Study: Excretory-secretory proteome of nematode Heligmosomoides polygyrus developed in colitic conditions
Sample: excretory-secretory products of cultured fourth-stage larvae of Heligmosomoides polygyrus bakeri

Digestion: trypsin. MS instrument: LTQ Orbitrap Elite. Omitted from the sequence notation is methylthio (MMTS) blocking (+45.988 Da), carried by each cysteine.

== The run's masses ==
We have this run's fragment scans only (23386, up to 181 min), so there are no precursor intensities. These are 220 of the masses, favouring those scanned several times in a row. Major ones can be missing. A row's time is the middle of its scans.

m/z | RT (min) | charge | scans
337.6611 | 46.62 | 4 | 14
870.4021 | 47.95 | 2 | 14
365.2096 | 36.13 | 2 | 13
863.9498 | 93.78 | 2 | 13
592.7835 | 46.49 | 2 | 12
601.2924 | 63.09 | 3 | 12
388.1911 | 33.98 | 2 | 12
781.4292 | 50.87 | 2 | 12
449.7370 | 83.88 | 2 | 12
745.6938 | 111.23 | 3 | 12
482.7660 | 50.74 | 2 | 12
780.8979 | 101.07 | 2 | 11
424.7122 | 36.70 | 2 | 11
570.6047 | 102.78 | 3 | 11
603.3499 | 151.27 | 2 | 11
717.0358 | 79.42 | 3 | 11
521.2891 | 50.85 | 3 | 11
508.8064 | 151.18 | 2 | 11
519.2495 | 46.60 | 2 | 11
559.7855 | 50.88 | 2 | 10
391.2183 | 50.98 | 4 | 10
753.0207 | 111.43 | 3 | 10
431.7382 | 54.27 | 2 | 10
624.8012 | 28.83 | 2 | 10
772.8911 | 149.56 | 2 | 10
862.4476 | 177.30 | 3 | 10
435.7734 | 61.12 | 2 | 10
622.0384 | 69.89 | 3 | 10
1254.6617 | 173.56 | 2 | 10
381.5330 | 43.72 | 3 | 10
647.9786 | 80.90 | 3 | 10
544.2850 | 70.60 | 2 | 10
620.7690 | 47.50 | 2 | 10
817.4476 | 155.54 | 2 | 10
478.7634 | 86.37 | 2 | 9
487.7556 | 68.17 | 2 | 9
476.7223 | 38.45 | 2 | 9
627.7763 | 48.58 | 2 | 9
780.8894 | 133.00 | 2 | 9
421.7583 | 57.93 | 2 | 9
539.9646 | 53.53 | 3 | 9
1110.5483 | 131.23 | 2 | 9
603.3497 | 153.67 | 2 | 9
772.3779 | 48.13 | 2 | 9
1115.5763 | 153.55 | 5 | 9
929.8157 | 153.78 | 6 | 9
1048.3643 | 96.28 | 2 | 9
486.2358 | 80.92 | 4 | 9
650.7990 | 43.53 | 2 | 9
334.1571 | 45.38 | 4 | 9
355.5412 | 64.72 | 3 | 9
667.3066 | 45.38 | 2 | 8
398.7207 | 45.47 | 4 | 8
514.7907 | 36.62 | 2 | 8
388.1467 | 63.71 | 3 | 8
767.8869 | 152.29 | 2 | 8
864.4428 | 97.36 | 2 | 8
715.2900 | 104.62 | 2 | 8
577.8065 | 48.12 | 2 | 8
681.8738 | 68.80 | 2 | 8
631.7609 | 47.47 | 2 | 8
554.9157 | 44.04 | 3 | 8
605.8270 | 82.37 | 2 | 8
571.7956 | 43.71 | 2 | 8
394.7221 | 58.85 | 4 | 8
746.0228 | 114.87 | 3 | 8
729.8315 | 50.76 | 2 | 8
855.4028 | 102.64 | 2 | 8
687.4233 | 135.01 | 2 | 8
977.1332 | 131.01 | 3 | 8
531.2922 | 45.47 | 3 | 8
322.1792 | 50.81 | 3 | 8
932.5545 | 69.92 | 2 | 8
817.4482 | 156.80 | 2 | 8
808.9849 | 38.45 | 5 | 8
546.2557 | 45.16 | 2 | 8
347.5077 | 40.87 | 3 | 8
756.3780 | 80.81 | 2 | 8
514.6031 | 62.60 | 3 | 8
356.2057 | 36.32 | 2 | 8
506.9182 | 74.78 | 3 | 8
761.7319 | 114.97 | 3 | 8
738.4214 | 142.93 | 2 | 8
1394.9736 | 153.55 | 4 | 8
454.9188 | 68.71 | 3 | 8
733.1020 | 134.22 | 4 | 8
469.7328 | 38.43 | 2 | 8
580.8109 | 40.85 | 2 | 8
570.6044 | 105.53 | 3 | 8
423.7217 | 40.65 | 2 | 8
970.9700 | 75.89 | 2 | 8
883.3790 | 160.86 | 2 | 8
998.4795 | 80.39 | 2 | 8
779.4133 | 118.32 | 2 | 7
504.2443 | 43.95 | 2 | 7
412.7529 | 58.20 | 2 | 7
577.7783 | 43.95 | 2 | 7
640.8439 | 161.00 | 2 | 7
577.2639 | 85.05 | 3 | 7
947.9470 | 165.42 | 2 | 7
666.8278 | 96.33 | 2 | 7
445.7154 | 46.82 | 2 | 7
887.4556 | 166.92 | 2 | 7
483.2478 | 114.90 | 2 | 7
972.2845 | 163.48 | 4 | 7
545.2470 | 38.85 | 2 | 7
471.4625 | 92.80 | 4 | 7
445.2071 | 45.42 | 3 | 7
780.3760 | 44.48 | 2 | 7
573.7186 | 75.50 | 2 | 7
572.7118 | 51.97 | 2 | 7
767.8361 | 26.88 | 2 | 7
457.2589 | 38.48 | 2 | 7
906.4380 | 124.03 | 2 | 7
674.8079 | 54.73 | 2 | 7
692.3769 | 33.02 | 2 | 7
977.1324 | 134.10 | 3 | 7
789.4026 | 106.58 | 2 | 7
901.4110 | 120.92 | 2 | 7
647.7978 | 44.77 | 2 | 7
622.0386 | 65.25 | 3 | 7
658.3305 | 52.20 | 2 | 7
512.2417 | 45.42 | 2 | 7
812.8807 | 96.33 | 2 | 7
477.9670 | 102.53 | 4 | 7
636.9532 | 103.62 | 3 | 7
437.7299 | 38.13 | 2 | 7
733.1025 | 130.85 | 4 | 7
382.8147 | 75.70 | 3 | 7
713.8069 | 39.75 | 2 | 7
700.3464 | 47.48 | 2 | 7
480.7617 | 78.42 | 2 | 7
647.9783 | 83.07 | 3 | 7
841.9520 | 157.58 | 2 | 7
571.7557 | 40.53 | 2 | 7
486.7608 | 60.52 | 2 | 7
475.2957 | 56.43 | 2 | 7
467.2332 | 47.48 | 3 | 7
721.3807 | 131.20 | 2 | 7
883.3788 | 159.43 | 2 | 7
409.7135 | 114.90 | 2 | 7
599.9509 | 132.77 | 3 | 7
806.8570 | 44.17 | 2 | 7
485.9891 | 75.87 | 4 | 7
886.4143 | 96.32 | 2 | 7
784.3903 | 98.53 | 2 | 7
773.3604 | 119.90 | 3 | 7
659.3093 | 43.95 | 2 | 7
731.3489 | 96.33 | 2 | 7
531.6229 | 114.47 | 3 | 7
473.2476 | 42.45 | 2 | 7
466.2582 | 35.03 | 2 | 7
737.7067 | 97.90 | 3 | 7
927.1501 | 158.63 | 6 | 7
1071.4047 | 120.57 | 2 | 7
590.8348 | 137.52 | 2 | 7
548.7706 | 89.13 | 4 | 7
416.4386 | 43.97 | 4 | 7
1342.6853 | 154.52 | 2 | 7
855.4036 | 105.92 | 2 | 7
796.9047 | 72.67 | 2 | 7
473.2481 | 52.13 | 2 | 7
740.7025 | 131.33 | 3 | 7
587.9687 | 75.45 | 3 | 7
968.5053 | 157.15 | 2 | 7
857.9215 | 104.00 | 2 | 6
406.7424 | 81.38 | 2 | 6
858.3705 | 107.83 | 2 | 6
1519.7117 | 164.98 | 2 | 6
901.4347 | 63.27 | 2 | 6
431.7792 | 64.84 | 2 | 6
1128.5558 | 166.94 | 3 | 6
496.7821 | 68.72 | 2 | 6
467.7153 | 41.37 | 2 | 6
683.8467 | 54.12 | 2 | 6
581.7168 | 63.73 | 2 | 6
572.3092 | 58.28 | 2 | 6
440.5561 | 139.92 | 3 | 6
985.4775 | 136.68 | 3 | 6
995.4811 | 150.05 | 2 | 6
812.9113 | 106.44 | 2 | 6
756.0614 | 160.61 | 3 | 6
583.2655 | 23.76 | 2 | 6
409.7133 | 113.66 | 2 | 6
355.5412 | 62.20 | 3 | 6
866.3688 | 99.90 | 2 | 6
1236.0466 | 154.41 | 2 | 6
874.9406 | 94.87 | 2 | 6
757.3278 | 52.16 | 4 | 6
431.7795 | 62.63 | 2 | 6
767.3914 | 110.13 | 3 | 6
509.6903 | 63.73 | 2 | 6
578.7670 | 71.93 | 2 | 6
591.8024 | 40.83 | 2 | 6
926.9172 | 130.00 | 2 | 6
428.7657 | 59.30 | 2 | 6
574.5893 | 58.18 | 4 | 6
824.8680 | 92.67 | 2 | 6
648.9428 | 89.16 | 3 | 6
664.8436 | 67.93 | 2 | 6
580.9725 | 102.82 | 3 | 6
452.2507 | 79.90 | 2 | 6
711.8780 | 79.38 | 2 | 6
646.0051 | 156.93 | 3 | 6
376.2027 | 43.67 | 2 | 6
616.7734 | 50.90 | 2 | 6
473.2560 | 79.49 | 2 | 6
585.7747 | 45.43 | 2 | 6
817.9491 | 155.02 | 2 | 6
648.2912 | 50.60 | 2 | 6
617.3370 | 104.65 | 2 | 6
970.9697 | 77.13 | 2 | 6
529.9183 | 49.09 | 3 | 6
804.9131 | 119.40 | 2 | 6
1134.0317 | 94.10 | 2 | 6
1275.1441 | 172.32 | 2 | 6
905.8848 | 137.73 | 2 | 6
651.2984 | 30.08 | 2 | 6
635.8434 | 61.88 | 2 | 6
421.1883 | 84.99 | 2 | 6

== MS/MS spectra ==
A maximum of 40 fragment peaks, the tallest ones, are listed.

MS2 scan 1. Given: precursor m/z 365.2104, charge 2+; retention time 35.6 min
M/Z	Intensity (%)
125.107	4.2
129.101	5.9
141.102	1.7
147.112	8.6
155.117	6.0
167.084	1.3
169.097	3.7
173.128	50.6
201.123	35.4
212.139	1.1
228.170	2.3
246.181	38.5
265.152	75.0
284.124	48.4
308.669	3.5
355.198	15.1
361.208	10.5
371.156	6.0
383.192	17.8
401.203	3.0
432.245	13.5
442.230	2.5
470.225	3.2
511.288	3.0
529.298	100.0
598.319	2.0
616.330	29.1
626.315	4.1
Ions assigned: 147.112: y(1) +K | 246.181: y(2) +V | 361.208: y(3) +D | 432.245: y(4) +A | 529.298: y(5) +P | 265.152: y(5)²⁺ | 616.330: y(6) +S | 308.669: y(6)²⁺ | 201.123: b(2) +LS | 129.101: y(1)-H2O | 228.170: y(2)-H2O | 511.288: y(5)-H2O | 598.319: y(6)-H2O | 173.128: a(2) | 141.102: internal PA-CO | 169.097: internal PA | 284.124: internal PAD | 371.156: internal SPAD | 383.192: internal PADV
Top hit: LSPADVK
Match confidence: high, 99%
Not ruled out: none

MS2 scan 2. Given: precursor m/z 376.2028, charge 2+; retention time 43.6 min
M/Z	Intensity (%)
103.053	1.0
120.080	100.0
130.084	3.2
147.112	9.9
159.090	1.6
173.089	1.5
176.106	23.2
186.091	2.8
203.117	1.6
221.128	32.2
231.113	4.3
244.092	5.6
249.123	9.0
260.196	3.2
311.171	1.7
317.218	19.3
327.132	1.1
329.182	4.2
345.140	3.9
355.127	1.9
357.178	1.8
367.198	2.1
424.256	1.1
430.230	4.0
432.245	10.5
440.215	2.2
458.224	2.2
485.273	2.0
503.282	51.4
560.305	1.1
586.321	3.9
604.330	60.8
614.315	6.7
Ions assigned: 147.112: y(1) +K | 260.196: y(2) +L | 317.218: y(3) +G | 432.245: y(4) +D | 503.282: y(5) +A | 604.330: y(6) +T | 249.123: b(2) +FT | 130.084: y(1)-NH3 | 485.273: y(5)-H2O | 586.321: y(6)-H2O | 231.113: b(2)-H2O | 221.128: a(2) | 367.198: p-H2O²⁺ | 244.092: internal ADG | 345.140: internal TADG | 357.178: internal ADGL | 120.080: imm. F
Top hit: FTADGLK
Match confidence: high, 99%
Not ruled out: none

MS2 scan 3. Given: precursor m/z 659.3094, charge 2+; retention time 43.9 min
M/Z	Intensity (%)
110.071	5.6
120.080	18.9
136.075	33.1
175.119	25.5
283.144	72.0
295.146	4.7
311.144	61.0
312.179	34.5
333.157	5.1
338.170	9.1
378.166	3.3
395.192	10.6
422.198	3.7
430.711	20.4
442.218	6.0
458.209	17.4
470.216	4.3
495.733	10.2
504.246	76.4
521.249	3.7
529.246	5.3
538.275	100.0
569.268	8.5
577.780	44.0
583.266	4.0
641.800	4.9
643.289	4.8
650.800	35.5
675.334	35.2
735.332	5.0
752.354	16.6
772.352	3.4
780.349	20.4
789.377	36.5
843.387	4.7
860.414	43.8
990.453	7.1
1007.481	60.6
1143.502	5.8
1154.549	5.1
Ions assigned: 175.119: y(1) +R | 312.179: y(2) +H | 538.275: y(4) +PE | 675.334: y(5) +H | 338.170: y(5)²⁺ | 789.377: y(6) +N | 395.192: y(6)²⁺ | 860.414: y(7) +A | 430.711: y(7)²⁺ | 1007.481: y(8) +F | 504.246: y(8)²⁺ | 1154.549: y(9) +F | 577.780: y(9)²⁺ | 311.144: b(2) +YF | 458.209: b(3) +F | 529.246: b(4) +A | 643.289: b(5) +N | 780.349: b(6) +H | 1143.502: b(9) +PEH | 521.249: y(4)-NH3 | 772.352: y(6)-NH3 | 843.387: y(7)-NH3 | 422.198: y(7)-NH3²⁺ | 990.453: y(8)-NH3 | 495.733: y(8)-NH3²⁺ | 569.268: y(9)-NH3²⁺ | 283.144: a(2) | 752.354: a(6) | 650.800: p-NH3²⁺ | 295.146: internal FF | 333.157: internal FAN | 470.216: internal FANH | 110.071: imm. H | 120.080: imm. F | 136.075: imm. Y
Top hit: YFFANHPEHR
Match confidence: high, 99%
Not ruled out: none

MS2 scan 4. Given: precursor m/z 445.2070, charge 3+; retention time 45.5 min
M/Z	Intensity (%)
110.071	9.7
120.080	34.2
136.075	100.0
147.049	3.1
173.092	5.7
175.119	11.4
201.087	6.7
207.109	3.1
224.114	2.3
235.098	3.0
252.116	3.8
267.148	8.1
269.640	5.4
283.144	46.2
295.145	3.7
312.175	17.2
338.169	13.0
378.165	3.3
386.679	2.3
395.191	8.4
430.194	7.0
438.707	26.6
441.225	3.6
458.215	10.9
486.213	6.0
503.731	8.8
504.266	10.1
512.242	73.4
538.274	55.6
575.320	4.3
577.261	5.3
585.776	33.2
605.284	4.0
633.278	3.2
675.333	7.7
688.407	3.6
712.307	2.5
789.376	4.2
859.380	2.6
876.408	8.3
Ions assigned: 175.119: y(1) +R | 312.175: y(2) +H | 441.225: y(3) +E | 538.274: y(4) +P | 269.640: y(4)²⁺ | 675.333: y(5) +H | 338.169: y(5)²⁺ | 789.376: y(6) +N | 395.191: y(6)²⁺ | 876.408: y(7) +S | 438.707: y(7)²⁺ | 512.242: y(8)²⁺ +F | 585.776: y(9)²⁺ +F | 386.679: y(6)-NH3²⁺ | 859.380: y(7)-NH3 | 430.194: y(7)-NH3²⁺ | 503.731: y(8)-NH3²⁺ | 577.261: y(9)-NH3²⁺ | 283.144: a(2) | 267.148: internal FF-CO | 295.145: internal FF | 486.213: internal FSNH | 110.071: imm. H | 120.080: imm. F | 136.075: imm. Y
Top hit: YFFSNHPEHR
Match confidence: high, 99%
Not ruled out: none

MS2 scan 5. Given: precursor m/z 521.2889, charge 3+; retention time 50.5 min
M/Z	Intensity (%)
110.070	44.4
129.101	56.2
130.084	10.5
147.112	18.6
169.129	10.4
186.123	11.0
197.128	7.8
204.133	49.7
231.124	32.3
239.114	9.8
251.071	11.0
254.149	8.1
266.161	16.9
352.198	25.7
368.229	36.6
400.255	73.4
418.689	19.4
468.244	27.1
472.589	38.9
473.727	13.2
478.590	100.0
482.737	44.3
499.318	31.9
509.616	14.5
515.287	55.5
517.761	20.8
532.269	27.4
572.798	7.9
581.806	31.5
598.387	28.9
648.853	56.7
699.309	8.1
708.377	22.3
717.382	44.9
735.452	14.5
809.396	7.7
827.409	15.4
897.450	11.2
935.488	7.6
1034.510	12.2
Ions assigned: 147.112: y(1) +K | 204.133: y(2) +G | 400.255: y(4) +PV | 598.387: y(6) +VV | 735.452: y(7) +H | 368.229: y(7)²⁺ | 648.853: y(12)²⁺ | 717.382: y(13)²⁺ +H | 478.590: y(13)³⁺ | 266.161: b(2) +KH | 827.409: b(7) | 482.737: b(8)²⁺ +H | 532.269: b(9)²⁺ +V | 581.806: b(10)²⁺ +V | 708.377: b(13)²⁺ +PVG | 129.101: y(1)-H2O | 186.123: y(2)-H2O | 809.396: b(7)-H2O | 572.798: b(10)-H2O²⁺ | 515.287: p-H2O³⁺ | 197.128: internal VP | 239.114: internal HT | 254.149: internal PVG | 110.070: imm. H
Top hit: KHTMESLHVVPVGK
Match confidence: medium, 75%
Not ruled out: other (very low, 25%)

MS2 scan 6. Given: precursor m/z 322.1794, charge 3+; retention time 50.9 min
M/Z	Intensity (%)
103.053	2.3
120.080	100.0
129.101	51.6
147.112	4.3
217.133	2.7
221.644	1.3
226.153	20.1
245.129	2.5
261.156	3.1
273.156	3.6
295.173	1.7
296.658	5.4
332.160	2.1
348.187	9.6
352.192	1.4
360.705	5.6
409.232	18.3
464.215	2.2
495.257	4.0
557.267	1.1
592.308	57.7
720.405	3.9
Ions assigned: 147.112: y(1) +K | 261.156: y(2) +N | 348.187: y(3) +S | 495.257: y(4) +F | 592.308: y(5) +P | 296.658: y(5)²⁺ | 720.405: y(6) +K | 360.705: y(6)²⁺ | 409.232: y(7)²⁺ +P | 273.156: y(7)³⁺ | 245.129: b(2) +FP | 129.101: y(1)-H2O | 352.192: y(6)-NH3²⁺ | 217.133: a(2) | 226.153: internal PK | 332.160: internal PFS | 120.080: imm. F
Top hit: FPKPFSNK
Match confidence: high, 99%
Not ruled out: none

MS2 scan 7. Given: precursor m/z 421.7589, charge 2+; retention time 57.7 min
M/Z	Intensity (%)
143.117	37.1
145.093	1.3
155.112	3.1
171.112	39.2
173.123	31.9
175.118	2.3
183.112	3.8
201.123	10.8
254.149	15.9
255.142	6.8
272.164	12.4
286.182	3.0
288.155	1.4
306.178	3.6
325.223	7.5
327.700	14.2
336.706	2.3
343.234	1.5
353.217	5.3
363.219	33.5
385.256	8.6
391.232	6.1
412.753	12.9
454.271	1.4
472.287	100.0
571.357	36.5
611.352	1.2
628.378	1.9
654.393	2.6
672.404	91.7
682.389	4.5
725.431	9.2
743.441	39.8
Ions assigned: 175.118: y(1) +R | 385.256: y(3) +LP | 472.287: y(4) +S | 571.357: y(5) +V | 286.182: y(5)²⁺ | 672.404: y(6) +T | 336.706: y(6)²⁺ | 743.441: y(7) +A | 171.112: b(2) +VA | 272.164: b(3) +T | 255.142: y(2)-NH3 | 654.393: y(6)-H2O | 327.700: y(6)-H2O²⁺ | 725.431: y(7)-H2O | 363.219: y(7)-H2O²⁺ | 254.149: b(3)-H2O | 353.217: b(4)-H2O | 143.117: a(2) | 412.753: p-H2O²⁺ | 183.112: internal TV-H2O | 201.123: internal TV | 288.155: internal TVS
Top hit: VATVSLPR
Match confidence: high, 99%
Not ruled out: none

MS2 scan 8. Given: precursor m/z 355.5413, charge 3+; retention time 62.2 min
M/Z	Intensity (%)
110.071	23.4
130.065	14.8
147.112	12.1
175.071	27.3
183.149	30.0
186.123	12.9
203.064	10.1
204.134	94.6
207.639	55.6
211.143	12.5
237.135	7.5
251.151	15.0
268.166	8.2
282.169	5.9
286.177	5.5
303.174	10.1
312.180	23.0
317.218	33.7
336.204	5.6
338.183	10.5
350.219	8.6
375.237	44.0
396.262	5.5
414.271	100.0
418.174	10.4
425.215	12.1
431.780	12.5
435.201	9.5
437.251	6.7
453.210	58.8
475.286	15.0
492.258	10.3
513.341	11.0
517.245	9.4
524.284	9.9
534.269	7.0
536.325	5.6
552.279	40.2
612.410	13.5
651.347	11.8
Ions assigned: 147.112: y(1) +K | 204.134: y(2) +G | 317.218: y(3) +L | 414.271: y(4) +P | 207.639: y(4)²⁺ | 513.341: y(5) +V | 612.410: y(6) +V | 375.237: y(7)²⁺ +H | 431.780: y(8)²⁺ +L | 203.064: b(2) +DS | 453.210: b(4) +LH | 552.279: b(5) +V | 651.347: b(6) +V | 186.123: y(2)-H2O | 396.262: y(4)-H2O | 435.201: b(4)-H2O | 534.269: b(5)-H2O | 175.071: a(2) | 425.215: a(4) | 524.284: a(5) | 183.149: internal PL-CO | 211.143: internal PL | 237.135: internal HV | 251.151: internal LH | 268.166: internal PLG | 336.204: internal HVV | 338.183: internal SLH | 350.219: internal LHV | 437.251: internal SLHV | 110.071: imm. H
Top hit: DSLHVVPLGK
Match confidence: low, 50%
Not ruled out: DSLHVVPIGK (low, 50%)
The sequence fits with Ile and with Leu.

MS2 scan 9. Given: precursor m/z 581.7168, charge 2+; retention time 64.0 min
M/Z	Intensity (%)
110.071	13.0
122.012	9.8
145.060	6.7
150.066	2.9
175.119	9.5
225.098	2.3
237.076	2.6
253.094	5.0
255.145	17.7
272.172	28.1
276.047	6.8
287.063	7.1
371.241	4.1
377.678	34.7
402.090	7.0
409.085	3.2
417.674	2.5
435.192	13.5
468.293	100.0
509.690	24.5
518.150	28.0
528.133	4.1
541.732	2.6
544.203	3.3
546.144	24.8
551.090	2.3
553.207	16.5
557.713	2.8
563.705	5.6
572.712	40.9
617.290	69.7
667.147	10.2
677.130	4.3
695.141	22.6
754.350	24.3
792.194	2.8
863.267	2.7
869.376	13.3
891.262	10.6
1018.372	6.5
Ions assigned: 175.119: y(1) +R | 272.172: y(2) +P | 371.241: y(3) +V | 468.293: y(4) +P | 617.290: y(5) +C | 754.350: y(6) +H | 377.678: y(6)²⁺ | 869.376: y(7) +D | 435.192: y(7)²⁺ | 1018.372: y(8) +C | 509.690: y(8)²⁺ | 553.207: y(9)²⁺ +S | 145.060: b(2) +GS | 409.085: b(4) +CD | 546.144: b(5) +H | 695.141: b(6) +C | 792.194: b(7) +P | 891.262: b(8) +V | 255.145: y(2)-NH3 | 544.203: y(9)-H2O²⁺ | 276.047: b(3)-H2O | 528.133: b(5)-H2O | 677.130: b(6)-H2O | 518.150: a(5) | 667.147: a(6) | 863.267: a(8) | 572.712: p-H2O²⁺ | 225.098: internal DH-CO | 253.094: internal DH | 287.063: internal HC | 402.090: internal CDH | 551.090: internal CDHC | 110.071: imm. H
Top hit: GSCDHCPVPR
Match confidence: high, 99%
Not ruled out: none

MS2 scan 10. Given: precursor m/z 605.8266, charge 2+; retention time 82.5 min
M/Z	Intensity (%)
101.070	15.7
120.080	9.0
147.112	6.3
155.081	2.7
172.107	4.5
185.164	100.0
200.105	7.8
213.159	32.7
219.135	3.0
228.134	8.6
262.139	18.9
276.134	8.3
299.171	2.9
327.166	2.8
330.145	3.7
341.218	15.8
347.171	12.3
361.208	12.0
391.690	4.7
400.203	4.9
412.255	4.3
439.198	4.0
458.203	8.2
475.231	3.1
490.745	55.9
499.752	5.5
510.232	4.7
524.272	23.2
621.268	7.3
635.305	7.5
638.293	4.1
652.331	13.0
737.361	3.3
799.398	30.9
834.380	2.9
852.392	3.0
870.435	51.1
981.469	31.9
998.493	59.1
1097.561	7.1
Ions assigned: 147.112: y(1) +K | 262.139: y(2) +D | 361.208: y(3) +V | 524.272: y(4) +Y | 652.331: y(5) +Q | 799.398: y(6) +F | 400.203: y(6)²⁺ | 870.435: y(7) +A | 998.493: y(8) +Q | 499.752: y(8)²⁺ | 1097.561: y(9) +V | 213.159: b(2) +LV | 341.218: b(3) +Q | 412.255: b(4) +A | 635.305: y(5)-NH3 | 391.690: y(6)-NH3²⁺ | 981.469: y(8)-NH3 | 490.745: y(8)-H2O²⁺ | 185.164: a(2) | 228.134: internal VQ | 276.134: internal FQ | 299.171: internal VQA | 347.171: internal QAF | 439.198: internal FQY | 475.231: internal QAFQ | 510.232: internal AFQY | 101.070: imm. Q | 120.080: imm. F
Top hit: LVQAFQYVDK
Match confidence: high, 99%
Not ruled out: none

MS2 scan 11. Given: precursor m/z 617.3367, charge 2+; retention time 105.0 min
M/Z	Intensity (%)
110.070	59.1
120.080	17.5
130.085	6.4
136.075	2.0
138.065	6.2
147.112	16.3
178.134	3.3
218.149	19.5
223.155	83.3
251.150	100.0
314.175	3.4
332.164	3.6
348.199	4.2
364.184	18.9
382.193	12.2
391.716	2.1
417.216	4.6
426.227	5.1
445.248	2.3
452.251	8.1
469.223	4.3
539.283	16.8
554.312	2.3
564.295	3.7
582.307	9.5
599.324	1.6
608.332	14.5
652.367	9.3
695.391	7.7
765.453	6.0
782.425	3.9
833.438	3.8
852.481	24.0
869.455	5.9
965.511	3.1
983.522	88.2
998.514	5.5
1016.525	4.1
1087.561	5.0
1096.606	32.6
Ions assigned: 147.112: y(1) +K | 218.149: y(2) +A | 452.251: y(4) +SF | 539.283: y(5) +S | 652.367: y(6) +I | 765.453: y(7) +L | 852.481: y(8) +S | 983.522: y(9) +M | 1096.606: y(10) +L | 251.150: b(2) +HL | 382.193: b(3) +M | 469.223: b(4) +S | 582.307: b(5) +L | 695.391: b(6) +I | 348.199: b(6)²⁺ | 782.425: b(7) +S | 391.716: b(7)²⁺ | 869.455: b(8) +S | 1016.525: b(9) +F | 1087.561: b(10) +A | 130.085: y(1)-NH3 | 965.511: y(9)-H2O | 364.184: b(3)-H2O | 564.295: b(5)-H2O | 426.227: b(8)-H2O²⁺ | 998.514: b(9)-H2O | 223.155: a(2) | 554.312: a(5) | 608.332: p-H2O²⁺ | 332.164: internal LMS | 445.248: internal LMSL | 110.070: imm. H | 120.080: imm. F
Top hit: HLMSLISSFAK
Match confidence: high, 99%
Not ruled out: none

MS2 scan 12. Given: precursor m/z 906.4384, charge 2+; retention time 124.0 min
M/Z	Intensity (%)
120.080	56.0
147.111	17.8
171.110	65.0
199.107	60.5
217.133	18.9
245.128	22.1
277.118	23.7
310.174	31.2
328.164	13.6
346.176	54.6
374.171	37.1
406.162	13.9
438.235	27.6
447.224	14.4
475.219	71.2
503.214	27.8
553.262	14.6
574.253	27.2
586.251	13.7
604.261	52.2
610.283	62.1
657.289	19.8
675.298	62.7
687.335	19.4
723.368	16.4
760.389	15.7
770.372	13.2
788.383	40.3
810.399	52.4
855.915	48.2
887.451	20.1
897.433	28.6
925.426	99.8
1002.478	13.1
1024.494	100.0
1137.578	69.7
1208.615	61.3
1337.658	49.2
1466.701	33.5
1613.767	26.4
Ions assigned: 147.111: y(1) +K | 310.174: y(2) +Y | 438.235: y(3) +Q | 553.262: y(4) +D | 610.283: y(5) +G | 723.368: y(6) +I | 810.399: y(7) +S | 925.426: y(8) +D | 1024.494: y(9) +V | 1137.578: y(10) +L | 1208.615: y(11) +A | 1337.658: y(12) +E | 1466.701: y(13) +E | 1613.767: y(14) +F | 855.915: y(15)²⁺ +P | 199.107: b(2) +TP | 346.176: b(3) +F | 475.219: b(4) +E | 604.261: b(5) +E | 675.298: b(6) +A | 788.383: b(7) +L | 887.451: b(8) +V | 1002.478: b(9) +D | 328.164: b(3)-H2O | 586.251: b(5)-H2O | 657.289: b(6)-H2O | 770.372: b(7)-H2O | 171.110: a(2) | 447.224: a(4) | 760.389: a(7) | 897.433: p-H2O²⁺ | 217.133: internal PF-CO | 245.128: internal PF | 277.118: internal FE | 374.171: internal PFE | 406.162: internal FEE | 503.214: internal PFEE | 574.253: internal PFEEA | 687.335: internal PFEEAL | 120.080: imm. F
Top hit: TPFEEALVDSIGDQYK
Match confidence: high, 99%
Not ruled out: none

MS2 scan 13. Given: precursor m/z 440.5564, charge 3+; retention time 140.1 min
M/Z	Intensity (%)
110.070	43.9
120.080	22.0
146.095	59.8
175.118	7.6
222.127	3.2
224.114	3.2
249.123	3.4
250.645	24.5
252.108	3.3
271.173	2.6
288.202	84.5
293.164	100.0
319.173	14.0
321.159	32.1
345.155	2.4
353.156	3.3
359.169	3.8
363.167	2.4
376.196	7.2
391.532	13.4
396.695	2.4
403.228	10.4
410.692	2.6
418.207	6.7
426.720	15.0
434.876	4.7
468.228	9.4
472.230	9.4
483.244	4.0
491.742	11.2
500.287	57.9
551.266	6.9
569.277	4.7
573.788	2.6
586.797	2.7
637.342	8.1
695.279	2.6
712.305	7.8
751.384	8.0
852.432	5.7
Ions assigned: 175.118: y(1) +R | 288.202: y(2) +L | 403.228: y(3) +D | 500.287: y(4) +P | 250.645: y(4)²⁺ | 637.342: y(5) +H | 319.173: y(5)²⁺ | 751.384: y(6) +N | 376.196: y(6)²⁺ | 852.432: y(7) +T | 426.720: y(7)²⁺ | 573.788: y(9)²⁺ +FF | 321.159: b(2) +[Delta:H(2)C(2)]-FF | 468.228: b(3) +F | 569.277: b(4) +T | 410.692: b(6)²⁺ +NH | 271.173: y(2)-NH3 | 418.207: y(7)-NH3²⁺ | 491.742: y(8)-NH3²⁺ | 551.266: b(4)-H2O | 146.095: a(1) | 293.164: a(2) | 434.876: p-NH3³⁺ | 224.114: internal NH-CO | 249.123: internal FT | 252.108: internal NH | 345.155: internal FTN-H2O | 353.156: internal TNH | 363.167: internal FTN | 110.070: imm. H | 120.080: imm. F
Top hit: [Delta:H(2)C(2)]-FFFTNHPDLR
Match confidence: fairly high, 90%
Not ruled out: none

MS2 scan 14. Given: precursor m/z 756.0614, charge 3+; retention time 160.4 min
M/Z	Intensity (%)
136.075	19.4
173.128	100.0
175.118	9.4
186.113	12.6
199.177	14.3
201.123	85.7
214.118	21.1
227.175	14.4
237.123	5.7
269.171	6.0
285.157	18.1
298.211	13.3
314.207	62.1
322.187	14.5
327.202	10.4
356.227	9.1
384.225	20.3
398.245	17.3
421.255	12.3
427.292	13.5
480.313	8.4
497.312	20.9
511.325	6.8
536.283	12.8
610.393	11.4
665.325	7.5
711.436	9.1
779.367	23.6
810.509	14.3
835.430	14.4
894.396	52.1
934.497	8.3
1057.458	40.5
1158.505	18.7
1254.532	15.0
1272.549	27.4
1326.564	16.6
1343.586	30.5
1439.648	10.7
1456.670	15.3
Ions assigned: 175.118: y(1) +R | 322.187: y(2) +F | 421.255: y(3) +V | 536.283: y(4) +D | 665.325: y(5) +E | 779.367: y(6) +N | 894.396: y(7) +D | 1057.458: y(8) +Y | 1158.505: y(9) +T | 1272.549: y(10) +N | 1343.586: y(11) +A | 1456.670: y(12) +L | 201.123: b(2) +SI | 314.207: b(3) +L | 427.292: b(4) +L | 711.436: b(7) +AVN | 810.509: b(8) +V | 1254.532: y(10)-H2O | 1326.564: y(11)-NH3 | 1439.648: y(12)-NH3 | 480.313: b(5)-H2O | 173.128: a(2) | 214.118: internal VN | 227.175: internal IL | 285.157: internal AVN | 298.211: internal LLA | 327.202: internal NVL | 384.225: internal AVNV | 136.075: imm. Y
Top hit: SILLAVNVLANTYDNEDVFR
Match confidence: high, 99%
Not ruled out: none

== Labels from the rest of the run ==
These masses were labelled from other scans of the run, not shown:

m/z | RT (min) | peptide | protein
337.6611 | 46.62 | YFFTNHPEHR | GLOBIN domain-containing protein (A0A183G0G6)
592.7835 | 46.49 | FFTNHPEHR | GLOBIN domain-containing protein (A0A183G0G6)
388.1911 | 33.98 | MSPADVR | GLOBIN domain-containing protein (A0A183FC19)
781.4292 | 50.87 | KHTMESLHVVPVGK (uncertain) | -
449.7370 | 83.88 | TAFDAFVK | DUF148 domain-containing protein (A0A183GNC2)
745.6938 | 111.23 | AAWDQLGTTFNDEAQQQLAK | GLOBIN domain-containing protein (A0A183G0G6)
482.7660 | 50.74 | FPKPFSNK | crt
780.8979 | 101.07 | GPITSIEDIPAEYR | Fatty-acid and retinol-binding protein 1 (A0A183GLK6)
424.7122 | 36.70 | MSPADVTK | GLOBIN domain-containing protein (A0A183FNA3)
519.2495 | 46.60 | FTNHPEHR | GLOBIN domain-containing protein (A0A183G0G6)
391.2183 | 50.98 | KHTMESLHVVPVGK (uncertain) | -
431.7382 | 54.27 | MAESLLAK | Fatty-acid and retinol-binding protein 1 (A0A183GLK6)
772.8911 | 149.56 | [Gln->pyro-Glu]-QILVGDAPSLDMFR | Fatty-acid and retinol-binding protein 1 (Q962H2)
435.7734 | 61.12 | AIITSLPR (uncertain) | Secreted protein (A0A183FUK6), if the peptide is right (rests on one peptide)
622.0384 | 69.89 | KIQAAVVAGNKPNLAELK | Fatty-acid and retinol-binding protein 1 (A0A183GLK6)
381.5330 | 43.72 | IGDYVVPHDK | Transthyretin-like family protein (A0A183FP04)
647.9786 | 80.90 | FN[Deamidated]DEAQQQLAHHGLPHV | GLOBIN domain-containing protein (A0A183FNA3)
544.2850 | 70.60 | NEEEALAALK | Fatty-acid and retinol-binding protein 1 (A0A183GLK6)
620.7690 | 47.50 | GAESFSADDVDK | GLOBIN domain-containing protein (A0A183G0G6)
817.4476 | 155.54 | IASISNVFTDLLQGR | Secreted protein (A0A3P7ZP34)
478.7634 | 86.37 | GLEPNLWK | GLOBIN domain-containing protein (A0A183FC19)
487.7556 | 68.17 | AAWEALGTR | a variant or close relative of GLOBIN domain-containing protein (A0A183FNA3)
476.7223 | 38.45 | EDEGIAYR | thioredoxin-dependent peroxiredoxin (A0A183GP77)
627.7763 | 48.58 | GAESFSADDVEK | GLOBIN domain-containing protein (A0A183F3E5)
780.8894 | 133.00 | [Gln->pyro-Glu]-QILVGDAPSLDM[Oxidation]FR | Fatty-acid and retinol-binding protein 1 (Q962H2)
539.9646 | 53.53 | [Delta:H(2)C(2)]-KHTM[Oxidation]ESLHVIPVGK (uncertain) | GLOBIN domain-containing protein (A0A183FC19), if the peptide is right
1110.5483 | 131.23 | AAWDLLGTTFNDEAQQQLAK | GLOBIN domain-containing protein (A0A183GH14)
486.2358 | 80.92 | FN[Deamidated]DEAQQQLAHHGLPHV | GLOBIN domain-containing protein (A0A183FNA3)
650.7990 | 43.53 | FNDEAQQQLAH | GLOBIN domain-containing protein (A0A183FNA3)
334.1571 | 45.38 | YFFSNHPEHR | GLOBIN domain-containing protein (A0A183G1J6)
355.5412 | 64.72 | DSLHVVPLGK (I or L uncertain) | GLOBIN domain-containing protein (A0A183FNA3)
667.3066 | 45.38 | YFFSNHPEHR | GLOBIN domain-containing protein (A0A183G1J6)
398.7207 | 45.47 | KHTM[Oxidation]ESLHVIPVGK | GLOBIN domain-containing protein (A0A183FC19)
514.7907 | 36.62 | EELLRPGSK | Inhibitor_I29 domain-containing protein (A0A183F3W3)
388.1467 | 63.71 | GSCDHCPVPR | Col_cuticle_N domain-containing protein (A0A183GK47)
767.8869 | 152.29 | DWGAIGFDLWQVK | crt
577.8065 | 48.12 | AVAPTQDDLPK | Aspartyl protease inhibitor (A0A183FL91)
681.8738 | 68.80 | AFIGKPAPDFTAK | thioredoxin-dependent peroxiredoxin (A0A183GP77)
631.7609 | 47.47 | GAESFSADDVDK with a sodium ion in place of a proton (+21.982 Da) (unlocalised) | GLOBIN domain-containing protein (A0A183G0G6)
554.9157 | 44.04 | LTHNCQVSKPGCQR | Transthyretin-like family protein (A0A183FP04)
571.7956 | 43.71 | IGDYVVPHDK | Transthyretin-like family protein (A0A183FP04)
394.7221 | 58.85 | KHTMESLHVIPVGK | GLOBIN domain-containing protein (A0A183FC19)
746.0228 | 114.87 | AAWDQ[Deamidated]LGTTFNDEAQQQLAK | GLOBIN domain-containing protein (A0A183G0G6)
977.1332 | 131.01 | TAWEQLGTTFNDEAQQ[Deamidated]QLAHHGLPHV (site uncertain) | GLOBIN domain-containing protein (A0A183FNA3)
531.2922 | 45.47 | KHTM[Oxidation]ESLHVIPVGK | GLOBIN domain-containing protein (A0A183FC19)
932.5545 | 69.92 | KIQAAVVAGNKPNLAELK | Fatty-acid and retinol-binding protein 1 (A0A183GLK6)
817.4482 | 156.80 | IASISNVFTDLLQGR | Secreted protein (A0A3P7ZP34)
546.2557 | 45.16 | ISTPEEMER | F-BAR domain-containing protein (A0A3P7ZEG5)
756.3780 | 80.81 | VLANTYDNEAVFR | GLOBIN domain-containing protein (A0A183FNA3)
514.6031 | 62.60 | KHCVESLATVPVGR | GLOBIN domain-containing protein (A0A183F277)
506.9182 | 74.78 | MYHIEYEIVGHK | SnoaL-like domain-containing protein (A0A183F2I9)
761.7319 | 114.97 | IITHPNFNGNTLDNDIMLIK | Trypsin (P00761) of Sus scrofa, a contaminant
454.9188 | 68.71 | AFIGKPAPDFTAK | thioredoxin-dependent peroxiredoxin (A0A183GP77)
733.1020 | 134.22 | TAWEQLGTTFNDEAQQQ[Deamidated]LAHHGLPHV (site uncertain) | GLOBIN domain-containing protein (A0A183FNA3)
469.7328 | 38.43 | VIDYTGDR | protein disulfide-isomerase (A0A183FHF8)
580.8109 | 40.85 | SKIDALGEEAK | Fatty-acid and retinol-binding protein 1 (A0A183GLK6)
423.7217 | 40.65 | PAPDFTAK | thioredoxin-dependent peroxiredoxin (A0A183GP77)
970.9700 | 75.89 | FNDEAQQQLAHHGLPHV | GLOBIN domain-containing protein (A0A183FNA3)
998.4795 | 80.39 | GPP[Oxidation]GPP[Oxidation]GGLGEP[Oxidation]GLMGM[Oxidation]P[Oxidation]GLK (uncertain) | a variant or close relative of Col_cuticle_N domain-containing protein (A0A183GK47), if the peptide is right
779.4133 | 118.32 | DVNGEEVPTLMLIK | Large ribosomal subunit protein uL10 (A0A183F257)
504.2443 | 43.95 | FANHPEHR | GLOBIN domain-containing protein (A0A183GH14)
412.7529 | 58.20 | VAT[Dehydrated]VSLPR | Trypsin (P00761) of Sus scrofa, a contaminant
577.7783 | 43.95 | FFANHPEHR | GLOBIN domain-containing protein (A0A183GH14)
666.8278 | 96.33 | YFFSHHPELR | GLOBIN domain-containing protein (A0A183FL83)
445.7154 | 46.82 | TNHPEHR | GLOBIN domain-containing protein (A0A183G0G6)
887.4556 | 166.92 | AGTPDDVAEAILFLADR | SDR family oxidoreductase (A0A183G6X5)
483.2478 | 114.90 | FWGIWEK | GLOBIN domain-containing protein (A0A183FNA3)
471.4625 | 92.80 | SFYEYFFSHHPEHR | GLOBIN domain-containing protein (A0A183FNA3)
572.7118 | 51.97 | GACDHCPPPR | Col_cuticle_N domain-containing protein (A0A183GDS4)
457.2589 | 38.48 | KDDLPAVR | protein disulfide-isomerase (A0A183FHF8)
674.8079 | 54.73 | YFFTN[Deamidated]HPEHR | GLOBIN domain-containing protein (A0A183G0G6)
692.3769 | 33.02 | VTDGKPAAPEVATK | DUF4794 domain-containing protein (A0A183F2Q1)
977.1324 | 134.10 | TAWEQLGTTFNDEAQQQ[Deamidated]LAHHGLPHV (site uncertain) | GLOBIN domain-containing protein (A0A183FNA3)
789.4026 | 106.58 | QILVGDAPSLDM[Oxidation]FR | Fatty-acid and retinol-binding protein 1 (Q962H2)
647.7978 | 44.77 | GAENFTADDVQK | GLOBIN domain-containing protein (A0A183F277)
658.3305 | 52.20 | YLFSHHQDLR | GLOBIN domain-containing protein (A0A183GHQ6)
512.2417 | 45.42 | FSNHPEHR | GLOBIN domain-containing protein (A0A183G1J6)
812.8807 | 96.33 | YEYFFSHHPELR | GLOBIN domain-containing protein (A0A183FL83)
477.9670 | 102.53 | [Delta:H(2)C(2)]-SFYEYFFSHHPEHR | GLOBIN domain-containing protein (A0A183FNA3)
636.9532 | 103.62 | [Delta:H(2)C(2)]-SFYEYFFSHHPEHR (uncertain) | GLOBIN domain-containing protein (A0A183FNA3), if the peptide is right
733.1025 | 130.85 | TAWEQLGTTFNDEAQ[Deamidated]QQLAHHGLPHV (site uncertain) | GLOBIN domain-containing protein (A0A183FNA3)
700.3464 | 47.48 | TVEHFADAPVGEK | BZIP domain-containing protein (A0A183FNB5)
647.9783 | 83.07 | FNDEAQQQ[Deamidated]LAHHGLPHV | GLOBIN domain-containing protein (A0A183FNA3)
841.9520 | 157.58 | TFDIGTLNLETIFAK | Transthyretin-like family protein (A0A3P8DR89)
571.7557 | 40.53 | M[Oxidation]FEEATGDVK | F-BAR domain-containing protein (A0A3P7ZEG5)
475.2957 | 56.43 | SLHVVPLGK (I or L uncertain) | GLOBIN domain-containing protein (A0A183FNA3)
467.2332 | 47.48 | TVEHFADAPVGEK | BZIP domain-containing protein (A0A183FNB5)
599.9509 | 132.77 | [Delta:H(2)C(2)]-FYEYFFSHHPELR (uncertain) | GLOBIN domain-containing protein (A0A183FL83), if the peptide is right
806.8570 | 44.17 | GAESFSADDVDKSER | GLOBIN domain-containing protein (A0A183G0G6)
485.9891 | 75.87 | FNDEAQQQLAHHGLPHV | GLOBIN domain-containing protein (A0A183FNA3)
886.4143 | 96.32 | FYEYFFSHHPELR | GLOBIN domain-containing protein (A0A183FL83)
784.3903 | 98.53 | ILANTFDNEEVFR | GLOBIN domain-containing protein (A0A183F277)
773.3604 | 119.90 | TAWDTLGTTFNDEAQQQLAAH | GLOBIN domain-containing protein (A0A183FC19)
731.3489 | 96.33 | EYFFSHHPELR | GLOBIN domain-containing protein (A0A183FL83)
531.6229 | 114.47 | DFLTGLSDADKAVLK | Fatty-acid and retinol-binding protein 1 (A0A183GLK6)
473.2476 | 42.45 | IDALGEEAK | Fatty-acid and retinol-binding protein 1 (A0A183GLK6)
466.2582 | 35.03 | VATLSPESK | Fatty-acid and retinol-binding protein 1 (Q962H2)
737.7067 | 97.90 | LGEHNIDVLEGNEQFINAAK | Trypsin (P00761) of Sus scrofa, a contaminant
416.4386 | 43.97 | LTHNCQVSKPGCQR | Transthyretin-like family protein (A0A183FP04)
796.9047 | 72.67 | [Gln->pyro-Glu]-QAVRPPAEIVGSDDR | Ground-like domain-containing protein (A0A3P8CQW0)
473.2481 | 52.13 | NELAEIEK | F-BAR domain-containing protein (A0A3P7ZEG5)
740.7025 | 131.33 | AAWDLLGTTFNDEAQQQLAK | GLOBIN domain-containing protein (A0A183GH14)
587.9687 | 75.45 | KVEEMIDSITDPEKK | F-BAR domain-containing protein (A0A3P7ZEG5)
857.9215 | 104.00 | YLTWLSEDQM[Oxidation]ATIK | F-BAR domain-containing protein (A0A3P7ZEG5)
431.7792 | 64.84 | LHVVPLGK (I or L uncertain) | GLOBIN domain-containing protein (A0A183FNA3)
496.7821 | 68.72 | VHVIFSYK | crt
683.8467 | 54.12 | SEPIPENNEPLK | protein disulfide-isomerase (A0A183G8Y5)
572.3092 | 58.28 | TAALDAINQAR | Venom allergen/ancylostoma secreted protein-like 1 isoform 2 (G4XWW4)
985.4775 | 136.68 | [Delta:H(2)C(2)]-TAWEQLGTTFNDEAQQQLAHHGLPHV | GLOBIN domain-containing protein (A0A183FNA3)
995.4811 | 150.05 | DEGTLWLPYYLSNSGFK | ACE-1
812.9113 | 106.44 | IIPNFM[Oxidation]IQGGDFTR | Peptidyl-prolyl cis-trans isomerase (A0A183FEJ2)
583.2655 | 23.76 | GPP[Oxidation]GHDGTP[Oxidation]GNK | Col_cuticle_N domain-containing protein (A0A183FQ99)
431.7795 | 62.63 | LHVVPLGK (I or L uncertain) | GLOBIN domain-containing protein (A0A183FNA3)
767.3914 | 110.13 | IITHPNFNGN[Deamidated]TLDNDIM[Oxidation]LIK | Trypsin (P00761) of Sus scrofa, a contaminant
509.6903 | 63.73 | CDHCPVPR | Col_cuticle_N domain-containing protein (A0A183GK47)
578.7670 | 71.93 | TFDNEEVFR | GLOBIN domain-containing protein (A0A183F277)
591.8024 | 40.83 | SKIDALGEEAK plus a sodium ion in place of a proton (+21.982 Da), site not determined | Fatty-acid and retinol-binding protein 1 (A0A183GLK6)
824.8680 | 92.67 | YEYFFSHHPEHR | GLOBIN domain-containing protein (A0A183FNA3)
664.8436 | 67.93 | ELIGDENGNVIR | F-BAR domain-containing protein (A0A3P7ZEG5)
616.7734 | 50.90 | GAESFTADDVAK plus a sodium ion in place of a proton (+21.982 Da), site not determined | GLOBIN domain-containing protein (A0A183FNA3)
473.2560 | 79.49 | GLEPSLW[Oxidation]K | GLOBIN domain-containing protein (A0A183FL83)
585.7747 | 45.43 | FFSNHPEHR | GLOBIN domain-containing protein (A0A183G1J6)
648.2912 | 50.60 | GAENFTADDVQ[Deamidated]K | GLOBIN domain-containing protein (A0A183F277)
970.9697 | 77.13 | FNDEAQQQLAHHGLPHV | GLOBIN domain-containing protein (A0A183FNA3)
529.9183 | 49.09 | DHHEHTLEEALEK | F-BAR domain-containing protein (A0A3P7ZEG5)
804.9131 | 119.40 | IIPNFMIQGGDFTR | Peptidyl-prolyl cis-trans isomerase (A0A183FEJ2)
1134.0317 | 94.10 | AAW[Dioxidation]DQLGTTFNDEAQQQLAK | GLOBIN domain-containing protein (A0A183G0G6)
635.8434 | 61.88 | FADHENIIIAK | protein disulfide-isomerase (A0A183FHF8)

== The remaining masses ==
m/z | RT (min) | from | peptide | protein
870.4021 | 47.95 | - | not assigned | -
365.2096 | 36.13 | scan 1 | LSPADVK | GLOBIN domain-containing protein (A0A183G0G6)
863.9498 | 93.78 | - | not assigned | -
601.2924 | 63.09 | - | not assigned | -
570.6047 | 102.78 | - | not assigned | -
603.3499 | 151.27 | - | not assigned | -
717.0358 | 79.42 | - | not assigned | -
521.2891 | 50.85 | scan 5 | KHTMESLHVVPVGK (uncertain) | -
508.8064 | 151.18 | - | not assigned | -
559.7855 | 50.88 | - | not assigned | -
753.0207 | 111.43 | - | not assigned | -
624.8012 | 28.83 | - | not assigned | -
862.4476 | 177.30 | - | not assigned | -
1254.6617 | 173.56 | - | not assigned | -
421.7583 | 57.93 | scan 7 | VATVSLPR | Trypsin (P00761) of Sus scrofa, a contaminant
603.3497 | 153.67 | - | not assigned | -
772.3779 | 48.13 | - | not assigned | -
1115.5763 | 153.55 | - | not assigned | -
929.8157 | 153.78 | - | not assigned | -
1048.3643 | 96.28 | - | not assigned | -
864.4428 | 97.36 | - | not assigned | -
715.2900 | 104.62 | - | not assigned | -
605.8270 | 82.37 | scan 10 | LVQAFQYVDK | thioredoxin-dependent peroxiredoxin (A0A183GP77)
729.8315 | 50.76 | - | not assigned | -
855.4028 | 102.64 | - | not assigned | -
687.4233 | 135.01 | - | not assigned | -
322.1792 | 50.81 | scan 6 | FPKPFSNK | crt
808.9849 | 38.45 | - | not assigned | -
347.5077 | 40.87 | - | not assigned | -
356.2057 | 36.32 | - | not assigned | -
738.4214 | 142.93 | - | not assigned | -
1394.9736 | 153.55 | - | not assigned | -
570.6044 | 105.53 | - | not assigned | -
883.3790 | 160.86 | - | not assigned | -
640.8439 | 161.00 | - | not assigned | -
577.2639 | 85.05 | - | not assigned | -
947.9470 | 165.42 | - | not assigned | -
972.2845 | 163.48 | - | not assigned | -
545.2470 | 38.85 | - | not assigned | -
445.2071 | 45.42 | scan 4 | YFFSNHPEHR | GLOBIN domain-containing protein (A0A183G1J6)
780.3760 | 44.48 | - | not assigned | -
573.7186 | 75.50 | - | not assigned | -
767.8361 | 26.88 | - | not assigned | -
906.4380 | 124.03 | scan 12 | TPFEEALVDSIGDQYK | glutathione transferase (A0A183FRS1)
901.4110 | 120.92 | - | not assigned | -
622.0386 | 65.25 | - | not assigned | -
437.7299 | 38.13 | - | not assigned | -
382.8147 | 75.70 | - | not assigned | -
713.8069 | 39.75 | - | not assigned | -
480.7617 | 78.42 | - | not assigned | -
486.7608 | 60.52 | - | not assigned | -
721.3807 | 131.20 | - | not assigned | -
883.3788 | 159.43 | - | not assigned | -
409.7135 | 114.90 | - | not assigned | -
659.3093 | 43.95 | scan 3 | YFFANHPEHR | GLOBIN domain-containing protein (A0A183GH14)
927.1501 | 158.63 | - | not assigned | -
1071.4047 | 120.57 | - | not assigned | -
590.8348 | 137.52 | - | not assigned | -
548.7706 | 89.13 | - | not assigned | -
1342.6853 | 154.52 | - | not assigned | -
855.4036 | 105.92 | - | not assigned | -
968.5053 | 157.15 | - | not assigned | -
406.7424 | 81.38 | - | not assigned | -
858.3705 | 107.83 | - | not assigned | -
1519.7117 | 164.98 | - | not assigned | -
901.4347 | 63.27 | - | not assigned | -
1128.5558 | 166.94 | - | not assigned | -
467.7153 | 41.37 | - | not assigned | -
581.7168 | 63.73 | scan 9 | GSCDHCPVPR | Col_cuticle_N domain-containing protein (A0A183GK47)
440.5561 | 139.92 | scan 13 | [Delta:H(2)C(2)]-FFFTNHPDLR | GLOBIN domain-containing protein (A0A183F277)
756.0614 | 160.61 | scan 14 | SILLAVNVLANTYDNEDVFR | GLOBIN domain-containing protein (A0A183FC19)
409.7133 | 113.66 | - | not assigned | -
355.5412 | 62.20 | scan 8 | DSLHVVPLGK (I or L uncertain) | GLOBIN domain-containing protein (A0A183FNA3)
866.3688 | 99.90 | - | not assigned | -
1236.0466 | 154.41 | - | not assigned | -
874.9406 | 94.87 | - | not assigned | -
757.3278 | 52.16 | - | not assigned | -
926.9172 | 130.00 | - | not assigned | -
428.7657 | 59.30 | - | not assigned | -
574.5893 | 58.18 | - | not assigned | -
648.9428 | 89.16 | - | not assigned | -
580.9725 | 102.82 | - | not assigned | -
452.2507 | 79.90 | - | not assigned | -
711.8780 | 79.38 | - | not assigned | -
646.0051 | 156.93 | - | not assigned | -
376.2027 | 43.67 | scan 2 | FTADGLK | protein disulfide-isomerase (A0A183FHF8)
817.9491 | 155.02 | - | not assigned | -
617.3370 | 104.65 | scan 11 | HLMSLISSFAK | ACE-1
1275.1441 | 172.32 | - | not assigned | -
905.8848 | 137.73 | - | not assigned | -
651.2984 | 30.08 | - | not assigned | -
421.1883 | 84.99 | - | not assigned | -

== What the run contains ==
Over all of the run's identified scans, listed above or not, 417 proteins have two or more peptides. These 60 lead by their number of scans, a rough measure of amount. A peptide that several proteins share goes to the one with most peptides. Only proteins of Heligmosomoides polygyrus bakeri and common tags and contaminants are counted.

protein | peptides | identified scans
GLOBIN domain-containing protein (HPBE_LOCUS8958, A0A183FNA3) | 70 | 1179
GLOBIN domain-containing protein (HPBE_LOCUS3712, A0A183FC19) | 54 | 686
F-BAR domain-containing protein (HPBE_LOCUS9834, A0A3P7ZEG5) | 110 | 525
GLOBIN domain-containing protein (HPBE_LOCUS14590, A0A183G0G6) | 33 | 405
GLOBIN domain-containing protein (HPBE_LOCUS208, A0A183F277) | 29 | 395
protein disulfide-isomerase (HPBE_LOCUS6202, A0A183FHF8) | 35 | 242
Fatty-acid and retinol-binding protein 1 (HPBE_LOCUS23575, A0A183GLK6) | 33 | 229
GLOBIN domain-containing protein (HPBE_LOCUS7986, A0A183FL83) | 20 | 201
Calreticulin (crt, Q0VJ74) | 34 | 166
DUF148 domain-containing protein (HPBE_LOCUS24191, A0A183GNC2) | 13 | 139
Fatty-acid and retinol-binding protein 1 (Q962H2) | 19 | 122
GLOBIN domain-containing protein (A0A183F3E5) | 15 | 113
GLOBIN domain-containing protein (HPBE_LOCUS21819, A0A183GH14) | 8 | 109
Enolase (HPBE_LOCUS19274, A0A183GB30) | 25 | 105
thioredoxin-dependent peroxiredoxin (HPBE_LOCUS24496, A0A183GP77) | 18 | 102
protein disulfide-isomerase (HPBE_LOCUS18372, A0A183G8Y5) | 27 | 95
Actin (HPBE_LOCUS20066, A0A183GCY5) | 32 | 87
GLOBIN domain-containing protein (HPBE_LOCUS22110, A0A183GHQ6) | 16 | 80
Trypsin (P00761, Sus scrofa), a common contaminant | 10 | 78
SnoaL-like domain-containing protein (HPBE_LOCUS351, A0A183F2I9) | 8 | 74
Venom allergen/ancylostoma secreted protein-like 1 isoform 3 (G4XWW5) | 19 | 72
DUF4794 domain-containing protein (HPBE_LOCUS426, A0A183F2Q1) | 18 | 71
FABP domain-containing protein (HPBE_LOCUS19360, A0A183GBA0) | 12 | 71
Peptidyl-prolyl cis-trans isomerase (A0A183FEJ2) | 16 | 68
Carboxylic ester hydrolase (ACE-1, F6LW93) | 23 | 66
Transthyretin-like family protein (HPBE_LOCUS9296, A0A183FP04) | 10 | 63
KASH domain-containing protein (HPBE_LOCUS4197, A0A3P8AH06) | 34 | 62
Salivary lipocalin (HPBE_LOCUS10162, A0A183FQW0) | 20 | 61
14_3_3 domain-containing protein (HPBE_LOCUS13761, A0A183FYM3) | 15 | 55
Secreted protein (HPBE_LOCUS15233, A0A3P7ZP34) | 11 | 54
GLOBIN domain-containing protein (HPBE_LOCUS15075, A0A183G1J6) | 6 | 54
Myosin-3 (HPBE_LOCUS11362, A0A183FTG3) | 36 | 51
Large ribosomal subunit protein uL10 (HPBE_LOCUS182, A0A183F257) | 15 | 50
SCP domain-containing protein (HPBE_LOCUS4593, A0A183FE39) | 10 | 50
C-type lectin domain-containing protein (HPBE_LOCUS14505, A0A3P7ZD72) | 22 | 49
Venom allergen/ancylostoma secreted protein-like 7 isoform 3 (G4XWX6) | 21 | 49
GST N-terminal domain-containing protein (HPBE_LOCUS19798, A0A183GCB3) | 16 | 47
Nucleoside diphosphate kinase (HPBE_LOCUS6223, A0A183FHH5) | 7 | 47
Nucleosome assembly protein 1-like 1 (HPBE_LOCUS6698, A0A183FIH4) | 15 | 44
Tr-type G domain-containing protein (HPBE_LOCUS10213, A0A183FR02) | 20 | 43
Fructose-bisphosphate aldolase (HPBE_LOCUS19354, A0A3P8F538) | 19 | 43
Peptidyl-prolyl cis-trans isomerase (HPBE_LOCUS18682, A0A183G9Q2) | 16 | 43
legumain (A0A8L8JU57) | 14 | 42
Sushi domain-containing protein (HPBE_LOCUS14078, A0A183FZB9) | 11 | 42
Col_cuticle_N domain-containing protein (HPBE_LOCUS23064, A0A183GK47) | 6 | 42
Heat shock protein 90 (HPBE_LOCUS7885, A0A183FL08) | 29 | 41
EGF-like domain-containing protein (HPBE_LOCUS12017, A0A183FUV5) | 16 | 41
Venom allergen/ancylostoma secreted protein-like 3 isoform 1 (G4XWX0) | 18 | 40
Reticulocalbin-3 (HPBE_LOCUS7240, A0A183FJM4) | 17 | 40
Venom allergen/ancylostoma secreted protein-like 9 (G4XWX8) | 14 | 40
fumarate hydratase (HPBE_LOCUS767, A0A183F3M4) | 17 | 39
Tropomyosin (A8D2L1) | 16 | 37
Heat shock protein 70 (HPBE_LOCUS9589, A0A183FPM9) | 19 | 36
Carboxylic ester hydrolase (ACE-3, F6LW95) | 16 | 36
DUF148 domain-containing protein (A0A183F1W0) | 12 | 35
Tubulin beta chain (HPBE_LOCUS5979, A0A183FGY7) | 17 | 34
Sushi domain-containing protein (HPBE_LOCUS13571, A0A183FY74) | 11 | 32
glutathione transferase (HPBE_LOCUS10559, A0A183FRS1) | 10 | 32
ZP domain-containing protein (HPBE_LOCUS13415, A0A3P8AGS5) | 16 | 31
PHA domain (php-1, G3C8V5) | 15 | 30